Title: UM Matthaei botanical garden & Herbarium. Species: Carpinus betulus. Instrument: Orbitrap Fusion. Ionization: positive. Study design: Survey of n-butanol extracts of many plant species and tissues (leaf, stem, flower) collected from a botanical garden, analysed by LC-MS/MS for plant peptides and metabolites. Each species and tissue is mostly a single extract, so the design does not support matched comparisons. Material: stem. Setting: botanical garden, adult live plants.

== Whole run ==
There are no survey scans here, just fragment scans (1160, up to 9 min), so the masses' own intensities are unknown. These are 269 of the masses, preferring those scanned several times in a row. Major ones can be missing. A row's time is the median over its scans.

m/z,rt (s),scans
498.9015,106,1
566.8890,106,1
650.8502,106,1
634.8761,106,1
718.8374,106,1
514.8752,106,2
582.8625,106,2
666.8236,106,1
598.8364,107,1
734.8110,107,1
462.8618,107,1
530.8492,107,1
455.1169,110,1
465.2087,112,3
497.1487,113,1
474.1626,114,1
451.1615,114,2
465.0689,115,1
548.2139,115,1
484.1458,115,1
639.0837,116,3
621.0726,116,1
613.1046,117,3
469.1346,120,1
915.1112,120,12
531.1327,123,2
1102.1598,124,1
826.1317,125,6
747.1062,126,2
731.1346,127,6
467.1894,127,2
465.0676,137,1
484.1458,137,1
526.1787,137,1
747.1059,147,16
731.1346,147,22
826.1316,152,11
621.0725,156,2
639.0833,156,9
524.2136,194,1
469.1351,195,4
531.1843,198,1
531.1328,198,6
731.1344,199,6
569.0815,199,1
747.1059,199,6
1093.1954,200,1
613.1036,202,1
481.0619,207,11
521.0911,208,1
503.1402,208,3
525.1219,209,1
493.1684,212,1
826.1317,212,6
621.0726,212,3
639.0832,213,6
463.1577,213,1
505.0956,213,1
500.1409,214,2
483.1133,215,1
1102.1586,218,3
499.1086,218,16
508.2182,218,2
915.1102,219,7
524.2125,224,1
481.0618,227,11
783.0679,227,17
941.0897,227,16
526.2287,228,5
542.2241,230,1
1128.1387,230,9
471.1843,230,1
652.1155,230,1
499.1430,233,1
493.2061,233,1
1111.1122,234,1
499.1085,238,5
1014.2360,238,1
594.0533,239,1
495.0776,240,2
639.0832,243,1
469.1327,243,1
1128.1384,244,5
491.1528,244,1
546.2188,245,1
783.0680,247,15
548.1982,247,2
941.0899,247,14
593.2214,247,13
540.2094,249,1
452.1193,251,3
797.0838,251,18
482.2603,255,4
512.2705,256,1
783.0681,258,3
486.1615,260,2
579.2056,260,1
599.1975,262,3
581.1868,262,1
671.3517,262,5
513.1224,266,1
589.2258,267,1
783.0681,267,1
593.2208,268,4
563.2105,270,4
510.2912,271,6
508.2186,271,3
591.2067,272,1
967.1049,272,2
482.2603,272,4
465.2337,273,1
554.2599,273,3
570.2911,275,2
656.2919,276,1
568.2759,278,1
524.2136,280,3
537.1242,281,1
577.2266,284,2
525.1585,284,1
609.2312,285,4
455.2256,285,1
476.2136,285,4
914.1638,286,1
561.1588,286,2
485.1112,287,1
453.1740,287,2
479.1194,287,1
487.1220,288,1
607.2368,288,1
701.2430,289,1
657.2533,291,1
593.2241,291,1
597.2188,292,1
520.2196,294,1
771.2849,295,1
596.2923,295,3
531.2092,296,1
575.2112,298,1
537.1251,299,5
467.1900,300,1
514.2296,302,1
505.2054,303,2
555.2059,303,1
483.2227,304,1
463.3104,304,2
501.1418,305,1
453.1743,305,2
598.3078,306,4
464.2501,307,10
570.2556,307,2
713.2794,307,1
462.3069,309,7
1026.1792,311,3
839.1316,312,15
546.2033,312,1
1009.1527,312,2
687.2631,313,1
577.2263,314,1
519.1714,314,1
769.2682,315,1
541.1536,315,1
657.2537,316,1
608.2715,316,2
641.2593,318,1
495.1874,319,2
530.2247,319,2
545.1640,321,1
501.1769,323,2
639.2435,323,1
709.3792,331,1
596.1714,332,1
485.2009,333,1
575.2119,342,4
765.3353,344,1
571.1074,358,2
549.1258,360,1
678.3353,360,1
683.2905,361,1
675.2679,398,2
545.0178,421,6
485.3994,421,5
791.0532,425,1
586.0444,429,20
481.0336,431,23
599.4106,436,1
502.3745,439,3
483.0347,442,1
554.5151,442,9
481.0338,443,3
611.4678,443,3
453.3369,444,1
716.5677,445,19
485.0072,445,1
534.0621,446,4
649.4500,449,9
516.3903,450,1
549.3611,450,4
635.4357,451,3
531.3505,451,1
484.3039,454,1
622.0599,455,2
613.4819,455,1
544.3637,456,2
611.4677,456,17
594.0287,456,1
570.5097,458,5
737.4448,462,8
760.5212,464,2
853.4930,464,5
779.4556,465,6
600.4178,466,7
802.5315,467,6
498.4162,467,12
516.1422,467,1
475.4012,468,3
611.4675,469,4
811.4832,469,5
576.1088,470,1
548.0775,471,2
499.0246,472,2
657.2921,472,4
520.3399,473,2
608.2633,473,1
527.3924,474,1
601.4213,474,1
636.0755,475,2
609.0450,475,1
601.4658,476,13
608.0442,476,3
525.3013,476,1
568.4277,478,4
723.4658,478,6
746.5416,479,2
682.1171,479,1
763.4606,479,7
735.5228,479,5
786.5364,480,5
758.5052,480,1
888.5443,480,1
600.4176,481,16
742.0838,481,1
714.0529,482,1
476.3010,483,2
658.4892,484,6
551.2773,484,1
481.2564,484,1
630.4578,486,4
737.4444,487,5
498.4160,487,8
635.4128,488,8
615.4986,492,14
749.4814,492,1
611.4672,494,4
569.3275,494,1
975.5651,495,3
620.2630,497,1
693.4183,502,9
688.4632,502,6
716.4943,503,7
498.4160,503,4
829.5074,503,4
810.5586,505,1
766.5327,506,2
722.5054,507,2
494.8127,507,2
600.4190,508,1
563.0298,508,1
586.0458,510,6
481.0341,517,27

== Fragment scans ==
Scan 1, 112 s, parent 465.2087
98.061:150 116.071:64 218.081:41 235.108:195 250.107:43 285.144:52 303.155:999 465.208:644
Assigned ions: 303.155 C13H23N2O6+, 235.108 C12H15N2O3+. Tentatively COC1=C(NC(CCC(N)=O)COC2OC(CO)C(O)C(O)C2O)CC(O)(CO)CC1=O or a related isomer (C19H32N2O11, [M+H]+). (p = 0.51).
Chance of each structure for C19H32N2O11 [M+H]+:
  38% COC1=C(NC(CCC(N)=O)COC2OC(CO)C(O)C(O)C2O)CC(O)(CO)CC1=O
  18% COC1=C(NC(CCC(N)=O)COC2C(CO)OC(O)C(O)C2O)CC(O)(CO)CC1=O
  3% COC1=C(NC(CO)CCC(N)=O)CC(CO)(OC2C(CO)OC(O)C(O)C2O)CC1=O
  41% other

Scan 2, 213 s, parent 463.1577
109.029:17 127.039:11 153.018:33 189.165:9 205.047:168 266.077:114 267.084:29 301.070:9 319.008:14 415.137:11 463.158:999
[M+Na]+ of C21H28O10; best candidate, uncertain: COc1cc(C(O)C(CO)Oc2c(OC)cc(C(O)C(O)CO)cc2OC)ccc1O. (p = 0.59).
Chance of each structure for C21H28O10 [M+Na]+:
  59% COc1cc(C(O)C(CO)Oc2c(OC)cc(C(O)C(O)CO)cc2OC)ccc1O
  41% other

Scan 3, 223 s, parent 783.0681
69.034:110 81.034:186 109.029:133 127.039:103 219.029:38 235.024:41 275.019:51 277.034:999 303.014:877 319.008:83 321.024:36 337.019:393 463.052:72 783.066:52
Likely formula C34H22O22 ([M+H]+, ion C34H23O22+). (p = 0.72) Likely class: Tannins.

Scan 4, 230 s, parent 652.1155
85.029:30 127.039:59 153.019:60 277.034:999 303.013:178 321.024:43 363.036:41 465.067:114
Corilagin, C27H22O18, [M+NH4]+, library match (level 2). SMILES O=C(OC1OC2COC(=O)c3cc(O)c(O)c(O)c3-c3c(cc(O)c(O)c3O)C(=O)OC(C2O)C1O)c1cc(O)c(O)c(O)c1 Regioisomers cannot be ruled out by MS2.

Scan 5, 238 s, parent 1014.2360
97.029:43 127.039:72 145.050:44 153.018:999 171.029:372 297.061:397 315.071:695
Tentatively COC(=O)c1cc(O)c(O)c(OC2OC(COC(=O)c3cc(O)c(O)c(O)c3)C(O)C(O)C2O)c1 or a related isomer (C21H22O14, [2M+NH4]+). This ion alone may not settle the call. (p = 0.51)

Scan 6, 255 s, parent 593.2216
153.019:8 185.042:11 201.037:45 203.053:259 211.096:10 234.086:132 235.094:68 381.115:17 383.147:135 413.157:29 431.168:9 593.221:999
Fragment formulas: 383.147 C20H24NaO6+, 235.094 C11H16NaO4+, 203.053 C6H12NaO6+, 201.037 C6H10NaO6+. Tentatively Rourinoside, COc1cc(C(OC2OC(CO)C(O)C(O)C2O)C(CO)Oc2c(OC)cc(CCCO)cc2OC)ccc1O or a related isomer (C27H38O13, [M+Na]+). (p = 0.52).
Chance of each structure for C27H38O13 [M+Na]+:
  42% Rourinoside, COc1cc(C(OC2OC(CO)C(O)C(O)C2O)C(CO)Oc2c(OC)cc(CCCO)cc2OC)ccc1O
  58% other

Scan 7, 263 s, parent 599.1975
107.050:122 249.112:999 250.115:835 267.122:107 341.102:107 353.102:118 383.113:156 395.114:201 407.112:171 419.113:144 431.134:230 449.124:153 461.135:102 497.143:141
Fragment formulas: 449.124 C25H21O8+, 431.134 C22H23O9+, 419.113 C24H19O7+, 249.112 C14H17O4+. [M+H]+ of C27H34O15; probably Phloretin + C-Hex, C-Hex, O=C(CCc1ccc(O)cc1)c1c(O)c(C2OC(CO)C(O)C(O)C2O)c(O)c(C2OC(CO)C(O)C(O)C2O)c1O or a near isomer. (p = 0.84). Likely class: Linear 1,3-diarylpropanoids.
Chance of each structure for C27H34O15 [M+H]+:
  41% Phloretin + C-Hex, C-Hex, O=C(CCc1ccc(O)cc1)c1c(O)c(C2OC(CO)C(O)C(O)C2O)c(O)c(C2OC(CO)C(O)C(O)C2O)c1O
  59% other

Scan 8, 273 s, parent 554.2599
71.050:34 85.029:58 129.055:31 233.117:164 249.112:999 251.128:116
Tentatively COc1cc(C2c3c(cc(OC)c(O)c3OC)CC(CO)C2COC2OC(C)C(O)C(O)C2O)ccc1O or a related isomer (C27H36O11, [M+NH4]+). (p = 0.52) Likely class: Lignan glycosides.

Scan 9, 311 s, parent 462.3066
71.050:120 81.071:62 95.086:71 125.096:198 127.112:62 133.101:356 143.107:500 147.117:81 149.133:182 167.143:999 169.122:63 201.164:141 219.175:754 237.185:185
Likely formula C23H40O8 ([M+NH4]+, ion C23H44NO8+). (p = 0.81)

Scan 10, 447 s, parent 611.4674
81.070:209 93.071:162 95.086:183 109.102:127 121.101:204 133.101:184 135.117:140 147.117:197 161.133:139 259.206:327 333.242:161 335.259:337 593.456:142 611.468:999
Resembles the [M+H]+ spectrum of DG 36:6 (m/z 613.4827); the precursor differs by -H2. Formula C39H62O5, [M+H]+. Reads as two fewer hydrogens (one more ring or double bond). The scaffold is a hypothesis.

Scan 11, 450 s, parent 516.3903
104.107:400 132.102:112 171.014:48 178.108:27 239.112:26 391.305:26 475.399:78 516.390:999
Tentatively LDGCC 18:1, CCCCCCCCC=CCCCCCCCC(=O)OCC(O)COC(OCC[N+](C)(C)C)C(=O)[O-] or a related isomer (C28H53NO7, [M+H]+). A better scan would help confirm this. (p = 0.58)

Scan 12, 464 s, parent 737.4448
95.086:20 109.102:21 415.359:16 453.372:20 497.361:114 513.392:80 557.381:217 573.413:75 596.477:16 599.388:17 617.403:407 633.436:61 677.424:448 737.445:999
Likely formula C38H66O12 ([M+Na]+, ion C38H66NaO12+). (p = 0.82)

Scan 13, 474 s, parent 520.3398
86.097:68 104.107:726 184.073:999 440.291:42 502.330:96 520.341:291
LPC 18:2, C26H50NO7P, [M+H]+; lysophosphatidylcholine by its class-specific fragments. Double-bond position and branching are not determined.

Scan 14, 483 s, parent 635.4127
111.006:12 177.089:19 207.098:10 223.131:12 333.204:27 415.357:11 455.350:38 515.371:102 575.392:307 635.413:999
Likely formula C34H60O9 ([M+Na]+, ion C34H60NaO9+). (p = 0.99)

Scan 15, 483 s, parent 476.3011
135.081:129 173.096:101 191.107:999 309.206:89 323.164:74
[M+NH4]+ of C27H38O6, probably CCCCOCCOCC(O)COc1ccc(C(C)(C)c2ccc(OCC3CO3)cc2)cc1. (p = 0.78). Likely class: Benzene and substituted derivatives.
Chance of each structure for C27H38O6 [M+NH4]+:
  78% CCCCOCCOCC(O)COc1ccc(C(C)(C)c2ccc(OCC3CO3)cc2)cc1
  22% other

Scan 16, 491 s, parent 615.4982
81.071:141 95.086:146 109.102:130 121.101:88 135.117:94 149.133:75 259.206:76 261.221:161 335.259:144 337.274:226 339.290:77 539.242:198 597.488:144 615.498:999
Assigned ions: 597.488 C39H65O4+, 337.274 C21H37O3+, 261.221 C18H29O+, 95.086 C7H11+. Likely formula C39H66O5 ([M+H]+, ion C39H67O5+). (p = 0.96)

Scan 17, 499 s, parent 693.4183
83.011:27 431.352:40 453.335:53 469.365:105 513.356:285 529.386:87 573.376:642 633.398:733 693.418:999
Likely formula C36H62O11 ([M+Na]+, ion C36H62NaO11+). (p = 0.97)

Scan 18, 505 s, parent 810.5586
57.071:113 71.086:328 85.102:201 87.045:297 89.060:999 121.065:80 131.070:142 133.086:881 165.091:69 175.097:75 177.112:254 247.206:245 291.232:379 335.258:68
Tentatively CCCCCCCCCc1ccc(OCCOCCOCCOCCOCCOCCOCCOCCOCCOCCOCCOCCOCCO)cc1 or a related isomer (C41H76O14, [M+NH4]+). (p = 0.52).
Chance of each structure for C41H76O14 [M+NH4]+:
  23% CCCCCCCCCc1ccc(OCCOCCOCCOCCOCCOCCOCCOCCOCCOCCOCCOCCOCCO)cc1
  5% CCCCCCC(C)(C)c1ccc(OCCOCCOCCOCCOCCOCCOCCOCCOCCOCCOCCOCCOCCO)cc1
  5% CCC(C)CCC(CC)c1ccc(OCCOCCOCCOCCOCCOCCOCCOCCOCCOCCOCCOCCOCCO)cc1
  3% CCCCCC(C)(CC)c1ccc(OCCOCCOCCOCCOCCOCCOCCOCCOCCOCCOCCOCCOCCO)cc1
  64% other

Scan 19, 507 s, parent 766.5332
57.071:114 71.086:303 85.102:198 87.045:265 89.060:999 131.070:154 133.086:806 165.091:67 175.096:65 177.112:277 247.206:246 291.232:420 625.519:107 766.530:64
Tentatively CCCCCCCCCc1ccc(OCCOCCOCCOCCOCCOCCOCCOCCOCCOCCOCCOCCO)cc1 or a related isomer (C39H72O13, [M+NH4]+). (p = 0.53). Likely class: Phenol ethers.
Chance of each structure for C39H72O13 [M+NH4]+:
  34% CCCCCCCCCc1ccc(OCCOCCOCCOCCOCCOCCOCCOCCOCCOCCOCCOCCO)cc1
  10% CCCCCCC(C)(C)c1ccc(OCCOCCOCCOCCOCCOCCOCCOCCOCCOCCOCCOCCO)cc1
  6% CCC(C)CCC(CC)c1ccc(OCCOCCOCCOCCOCCOCCOCCOCCOCCOCCOCCOCCO)cc1
  3% CCCCC(CCCC)c1ccc(OCCOCCOCCOCCOCCOCCOCCOCCOCCOCCOCCOCCO)cc1
  47% other

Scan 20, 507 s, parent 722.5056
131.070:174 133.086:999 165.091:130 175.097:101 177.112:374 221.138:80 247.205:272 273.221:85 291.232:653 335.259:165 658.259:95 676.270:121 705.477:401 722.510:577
Tentatively CCCCCCCCCc1ccc(OCCOCCOCCOCCOCCOCCOCCOCCOCCOCCOCCO)cc1 or a related isomer (C37H68O12, [M+NH4]+). (p = 0.52).
Chance of each structure for C37H68O12 [M+NH4]+:
  39% CCCCCCCCCc1ccc(OCCOCCOCCOCCOCCOCCOCCOCCOCCOCCOCCO)cc1
  5% CCCCCCC(C)(C)c1ccc(OCCOCCOCCOCCOCCOCCOCCOCCOCCOCCOCCO)cc1
  5% CCC(C)CCC(CC)c1ccc(OCCOCCOCCOCCOCCOCCOCCOCCOCCOCCOCCO)cc1
  4% CCCCCC(C)(CC)c1ccc(OCCOCCOCCOCCOCCOCCOCCOCCOCCOCCOCCO)cc1
  47% other

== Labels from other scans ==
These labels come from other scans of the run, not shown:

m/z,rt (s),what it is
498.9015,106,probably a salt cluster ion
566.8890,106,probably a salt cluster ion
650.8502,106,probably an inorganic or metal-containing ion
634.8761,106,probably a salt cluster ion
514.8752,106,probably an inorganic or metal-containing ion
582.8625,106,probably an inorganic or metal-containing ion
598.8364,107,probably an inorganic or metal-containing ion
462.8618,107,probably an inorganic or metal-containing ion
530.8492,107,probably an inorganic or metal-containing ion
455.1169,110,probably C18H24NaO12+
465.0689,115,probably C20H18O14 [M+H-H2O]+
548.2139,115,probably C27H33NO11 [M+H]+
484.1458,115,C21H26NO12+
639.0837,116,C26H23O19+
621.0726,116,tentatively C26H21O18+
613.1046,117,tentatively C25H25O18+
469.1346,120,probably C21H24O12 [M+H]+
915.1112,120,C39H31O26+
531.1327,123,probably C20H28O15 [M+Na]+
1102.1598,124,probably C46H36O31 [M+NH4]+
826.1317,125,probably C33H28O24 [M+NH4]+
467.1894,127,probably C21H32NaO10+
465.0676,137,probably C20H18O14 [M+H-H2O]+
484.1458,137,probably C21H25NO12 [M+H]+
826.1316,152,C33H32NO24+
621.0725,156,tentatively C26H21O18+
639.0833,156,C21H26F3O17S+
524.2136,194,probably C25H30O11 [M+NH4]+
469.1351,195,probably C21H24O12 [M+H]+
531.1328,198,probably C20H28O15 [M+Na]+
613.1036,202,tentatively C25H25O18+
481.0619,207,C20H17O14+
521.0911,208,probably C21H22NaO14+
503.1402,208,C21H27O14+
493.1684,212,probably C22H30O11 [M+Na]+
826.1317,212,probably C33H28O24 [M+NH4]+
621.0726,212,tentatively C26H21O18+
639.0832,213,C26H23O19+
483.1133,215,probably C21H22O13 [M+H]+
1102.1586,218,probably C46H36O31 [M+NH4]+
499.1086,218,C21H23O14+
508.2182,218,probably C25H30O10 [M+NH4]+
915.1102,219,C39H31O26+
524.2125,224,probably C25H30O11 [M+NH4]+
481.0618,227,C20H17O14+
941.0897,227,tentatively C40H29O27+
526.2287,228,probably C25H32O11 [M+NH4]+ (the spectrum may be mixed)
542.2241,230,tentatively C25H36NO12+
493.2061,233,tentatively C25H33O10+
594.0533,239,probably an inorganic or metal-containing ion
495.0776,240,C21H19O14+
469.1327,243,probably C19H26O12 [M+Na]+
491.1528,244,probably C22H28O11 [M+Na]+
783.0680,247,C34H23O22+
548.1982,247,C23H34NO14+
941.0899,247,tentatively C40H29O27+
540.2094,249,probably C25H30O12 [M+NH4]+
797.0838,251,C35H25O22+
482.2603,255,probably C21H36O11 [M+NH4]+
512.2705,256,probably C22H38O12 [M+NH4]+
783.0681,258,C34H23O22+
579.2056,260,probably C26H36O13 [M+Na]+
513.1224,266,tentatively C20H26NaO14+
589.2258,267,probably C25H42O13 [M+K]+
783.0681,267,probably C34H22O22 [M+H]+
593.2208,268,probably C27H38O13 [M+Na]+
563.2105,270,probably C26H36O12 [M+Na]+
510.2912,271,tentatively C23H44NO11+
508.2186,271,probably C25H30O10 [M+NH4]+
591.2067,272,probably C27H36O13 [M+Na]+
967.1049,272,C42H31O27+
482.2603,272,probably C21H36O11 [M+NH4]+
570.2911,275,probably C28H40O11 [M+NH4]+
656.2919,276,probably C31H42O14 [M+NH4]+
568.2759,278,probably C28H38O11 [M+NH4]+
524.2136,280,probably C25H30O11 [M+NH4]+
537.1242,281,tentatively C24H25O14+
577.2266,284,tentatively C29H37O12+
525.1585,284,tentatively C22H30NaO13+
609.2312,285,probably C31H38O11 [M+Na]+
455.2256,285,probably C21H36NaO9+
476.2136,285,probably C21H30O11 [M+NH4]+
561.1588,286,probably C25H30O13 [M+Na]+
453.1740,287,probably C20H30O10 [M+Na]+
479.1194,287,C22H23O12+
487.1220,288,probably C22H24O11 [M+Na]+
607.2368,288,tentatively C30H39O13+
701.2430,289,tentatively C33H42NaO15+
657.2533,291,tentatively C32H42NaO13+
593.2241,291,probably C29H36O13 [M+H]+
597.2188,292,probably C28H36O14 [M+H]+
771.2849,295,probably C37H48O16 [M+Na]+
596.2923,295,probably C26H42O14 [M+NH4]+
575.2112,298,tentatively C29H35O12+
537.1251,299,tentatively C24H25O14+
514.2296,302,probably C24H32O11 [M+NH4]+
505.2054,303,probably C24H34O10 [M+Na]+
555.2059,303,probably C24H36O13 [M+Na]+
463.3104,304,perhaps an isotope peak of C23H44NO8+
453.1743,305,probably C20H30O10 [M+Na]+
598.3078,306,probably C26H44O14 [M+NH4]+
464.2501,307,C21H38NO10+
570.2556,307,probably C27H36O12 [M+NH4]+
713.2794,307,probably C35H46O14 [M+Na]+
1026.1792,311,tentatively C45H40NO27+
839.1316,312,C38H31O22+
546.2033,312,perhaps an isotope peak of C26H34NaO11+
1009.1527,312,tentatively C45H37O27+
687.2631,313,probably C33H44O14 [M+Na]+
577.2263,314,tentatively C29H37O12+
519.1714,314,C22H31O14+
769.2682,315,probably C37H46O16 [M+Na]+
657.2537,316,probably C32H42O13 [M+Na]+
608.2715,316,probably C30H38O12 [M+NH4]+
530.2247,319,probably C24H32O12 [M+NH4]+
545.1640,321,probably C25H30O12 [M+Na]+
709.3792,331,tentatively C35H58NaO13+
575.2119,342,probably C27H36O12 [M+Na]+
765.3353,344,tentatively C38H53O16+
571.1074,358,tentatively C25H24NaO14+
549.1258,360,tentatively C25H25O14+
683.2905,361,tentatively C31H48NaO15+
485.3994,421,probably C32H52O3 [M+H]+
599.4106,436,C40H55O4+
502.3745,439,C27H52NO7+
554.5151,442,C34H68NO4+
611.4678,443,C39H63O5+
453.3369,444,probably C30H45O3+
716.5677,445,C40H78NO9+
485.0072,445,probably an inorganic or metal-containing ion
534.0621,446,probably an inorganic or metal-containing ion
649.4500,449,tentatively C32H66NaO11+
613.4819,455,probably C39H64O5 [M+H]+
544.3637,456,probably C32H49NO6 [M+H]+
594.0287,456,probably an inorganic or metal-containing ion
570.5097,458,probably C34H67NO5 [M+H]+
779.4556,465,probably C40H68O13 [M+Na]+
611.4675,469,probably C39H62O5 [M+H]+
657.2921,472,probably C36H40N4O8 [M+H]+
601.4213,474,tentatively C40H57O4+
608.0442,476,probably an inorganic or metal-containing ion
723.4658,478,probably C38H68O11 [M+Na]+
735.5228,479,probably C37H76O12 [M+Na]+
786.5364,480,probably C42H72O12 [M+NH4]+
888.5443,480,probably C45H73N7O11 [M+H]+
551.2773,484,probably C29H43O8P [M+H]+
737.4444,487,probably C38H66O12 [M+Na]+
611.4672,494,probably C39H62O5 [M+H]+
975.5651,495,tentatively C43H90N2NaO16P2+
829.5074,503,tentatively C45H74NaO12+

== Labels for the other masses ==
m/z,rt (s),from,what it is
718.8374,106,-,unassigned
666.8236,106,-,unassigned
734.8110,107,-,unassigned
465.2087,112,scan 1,"tentatively COC1=C(NC(CCC(N)=O)COC2OC(CO)C(O)C(O)C2O)CC(O)(CO)CC1=O or an isomer, C19H32N2O11 [M+H]+"
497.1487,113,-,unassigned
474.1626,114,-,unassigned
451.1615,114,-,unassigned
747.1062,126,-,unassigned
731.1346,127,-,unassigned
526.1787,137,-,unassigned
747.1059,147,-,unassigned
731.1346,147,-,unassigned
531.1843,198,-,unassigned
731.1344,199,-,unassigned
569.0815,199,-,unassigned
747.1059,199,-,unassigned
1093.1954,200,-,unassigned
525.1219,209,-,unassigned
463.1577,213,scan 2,"tentatively COc1cc(C(O)C(CO)Oc2c(OC)cc(C(O)C(O)CO)cc2OC)ccc1O, C21H28O10 [M+Na]+"
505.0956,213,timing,probably [M+Na]+ of the molecule that gives 483.1133 (C21H22O13)
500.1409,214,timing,probably [M+NH4]+ of the molecule that gives 483.1133 (C21H22O13)
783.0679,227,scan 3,probably C34H22O22 [M+H]+
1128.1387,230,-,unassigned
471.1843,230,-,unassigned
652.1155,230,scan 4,"putatively Corilagin or an isomer, C27H22O18 [M+NH4]+"
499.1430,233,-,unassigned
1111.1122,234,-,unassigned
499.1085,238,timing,probably [M+H]+ of the molecule that gives 1014.2360 (C21H22O14)
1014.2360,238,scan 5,"tentatively COC(=O)c1cc(O)c(O)c(OC2OC(COC(=O)c3cc(O)c(O)c(O)c3)C(O)C(O)C2O)c1 or an isomer, C21H22O14 [2M+NH4]+"
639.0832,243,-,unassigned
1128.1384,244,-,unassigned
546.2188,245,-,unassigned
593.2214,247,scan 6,"tentatively Rourinoside or an isomer, C27H38O13 [M+Na]+"
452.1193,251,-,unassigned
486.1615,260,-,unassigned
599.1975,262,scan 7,"likely Phloretin + C-Hex, C-Hex or an isomer, C27H34O15 [M+H]+"
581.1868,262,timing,"probably [M+H-H2O]+ of the molecule that gives 599.1975 (likely Phloretin + C-Hex, C-Hex or an isomer)"
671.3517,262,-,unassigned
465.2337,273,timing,probably [M+H]+ of the molecule that gives 482.2603 (C21H36O11)
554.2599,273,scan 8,"tentatively COc1cc(C2c3c(cc(OC)c(O)c3OC)CC(CO)C2COC2OC(C)C(O)C(O)C2O)ccc1O or an isomer, C27H36O11 [M+NH4]+"
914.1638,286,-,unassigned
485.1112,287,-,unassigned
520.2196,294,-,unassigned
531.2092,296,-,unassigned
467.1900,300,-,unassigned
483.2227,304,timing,probably [M+H]+ of the molecule that gives 505.2054 (C24H34O10)
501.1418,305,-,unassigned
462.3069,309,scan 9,probably C23H40O8 [M+NH4]+
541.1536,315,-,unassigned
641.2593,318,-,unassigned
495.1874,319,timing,probably [M+H-H2O]+ of the molecule that gives 530.2247 (C24H32O12)
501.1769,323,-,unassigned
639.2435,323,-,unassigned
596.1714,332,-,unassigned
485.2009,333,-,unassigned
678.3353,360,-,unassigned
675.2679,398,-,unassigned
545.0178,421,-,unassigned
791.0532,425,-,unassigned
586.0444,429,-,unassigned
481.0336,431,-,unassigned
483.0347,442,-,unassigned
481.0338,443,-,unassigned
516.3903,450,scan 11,"tentatively LDGCC 18:1 or an isomer, C28H53NO7 [M+H]+"
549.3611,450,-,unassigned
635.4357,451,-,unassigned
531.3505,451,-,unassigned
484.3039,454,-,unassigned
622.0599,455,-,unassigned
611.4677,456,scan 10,probably C39H62O5 [M+H]+
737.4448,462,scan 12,probably C38H66O12 [M+Na]+
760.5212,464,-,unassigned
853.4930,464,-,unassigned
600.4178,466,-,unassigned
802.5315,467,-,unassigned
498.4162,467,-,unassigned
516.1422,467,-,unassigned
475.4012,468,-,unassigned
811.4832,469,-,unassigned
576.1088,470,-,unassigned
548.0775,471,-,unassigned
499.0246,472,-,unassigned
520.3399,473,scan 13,"LPC 18:2, C26H50NO7P [M+H]+"
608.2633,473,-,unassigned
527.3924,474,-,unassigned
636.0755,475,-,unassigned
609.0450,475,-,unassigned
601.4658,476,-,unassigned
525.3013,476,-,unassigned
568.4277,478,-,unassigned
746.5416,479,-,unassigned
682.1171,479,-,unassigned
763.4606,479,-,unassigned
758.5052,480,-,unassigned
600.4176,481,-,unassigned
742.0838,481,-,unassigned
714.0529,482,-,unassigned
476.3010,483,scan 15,"likely CCCCOCCOCC(O)COc1ccc(C(C)(C)c2ccc(OCC3CO3)cc2)cc1, C27H38O6 [M+NH4]+, usually a lab contaminant"
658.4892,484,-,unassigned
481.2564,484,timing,"probably [M+Na]+ of the molecule that gives 476.3010 (C27H38O6), usually a lab contaminant"
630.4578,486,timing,probably [M+NH4]+ of the molecule that gives 635.4128 (C34H60O9)
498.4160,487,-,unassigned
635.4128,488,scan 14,probably C34H60O9 [M+Na]+
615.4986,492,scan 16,probably C39H66O5 [M+H]+
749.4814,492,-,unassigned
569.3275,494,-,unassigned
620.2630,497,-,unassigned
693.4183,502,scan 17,probably C36H62O11 [M+Na]+
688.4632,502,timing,probably [M+NH4]+ of the molecule that gives 693.4183 (C36H62O11)
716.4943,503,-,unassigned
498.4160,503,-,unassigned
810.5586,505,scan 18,"tentatively CCCCCCCCCc1ccc(OCCOCCOCCOCCOCCOCCOCCOCCOCCOCCOCCOCCOCCO)cc1 or an isomer, C41H76O14 [M+NH4]+, usually a lab contaminant"
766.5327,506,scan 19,"tentatively CCCCCCCCCc1ccc(OCCOCCOCCOCCOCCOCCOCCOCCOCCOCCOCCOCCO)cc1 or an isomer, C39H72O13 [M+NH4]+, usually a lab contaminant"
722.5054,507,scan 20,"tentatively CCCCCCCCCc1ccc(OCCOCCOCCOCCOCCOCCOCCOCCOCCOCCOCCO)cc1 or an isomer, C37H68O12 [M+NH4]+, usually a lab contaminant"
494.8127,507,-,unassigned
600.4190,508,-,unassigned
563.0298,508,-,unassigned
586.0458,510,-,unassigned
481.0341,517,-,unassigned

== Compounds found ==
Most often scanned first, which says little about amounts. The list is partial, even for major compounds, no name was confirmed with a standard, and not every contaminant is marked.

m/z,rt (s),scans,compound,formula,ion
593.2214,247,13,tentatively Rourinoside or an isomer,C27H38O13,[M+Na]+
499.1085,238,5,tentatively COC(=O)c1cc(O)c(O)c(OC2OC(COC(=O)c3cc(O)c(O)c(O)c3)C(O)C(O)C2O)c1 or an isomer,C21H22O14,probably [M+H]+
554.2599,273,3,tentatively COc1cc(C2c3c(cc(OC)c(O)c3OC)CC(CO)C2COC2OC(C)C(O)C(O)C2O)ccc1O or an isomer,C27H36O11,[M+NH4]+
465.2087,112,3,tentatively COC1=C(NC(CCC(N)=O)COC2OC(CO)C(O)C(O)C2O)CC(O)(CO)CC1=O or an isomer,C19H32N2O11,[M+H]+
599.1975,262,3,"likely Phloretin + C-Hex, C-Hex or an isomer",C27H34O15,[M+H]+
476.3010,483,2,"likely CCCCOCCOCC(O)COc1ccc(C(C)(C)c2ccc(OCC3CO3)cc2)cc1, usually a lab contaminant",C27H38O6,[M+NH4]+
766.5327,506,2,"tentatively CCCCCCCCCc1ccc(OCCOCCOCCOCCOCCOCCOCCOCCOCCOCCOCCOCCO)cc1 or an isomer, usually a lab contaminant",C39H72O13,[M+NH4]+
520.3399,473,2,LPC 18:2,C26H50NO7P,[M+H]+
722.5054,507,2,"tentatively CCCCCCCCCc1ccc(OCCOCCOCCOCCOCCOCCOCCOCCOCCOCCOCCO)cc1 or an isomer, usually a lab contaminant",C37H68O12,[M+NH4]+
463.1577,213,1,tentatively COc1cc(C(O)C(CO)Oc2c(OC)cc(C(O)C(O)CO)cc2OC)ccc1O,C21H28O10,[M+Na]+
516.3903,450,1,tentatively LDGCC 18:1 or an isomer,C28H53NO7,[M+H]+
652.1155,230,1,putatively Corilagin or an isomer,C27H22O18,[M+NH4]+
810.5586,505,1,"tentatively CCCCCCCCCc1ccc(OCCOCCOCCOCCOCCOCCOCCOCCOCCOCCOCCOCCOCCO)cc1 or an isomer, usually a lab contaminant",C41H76O14,[M+NH4]+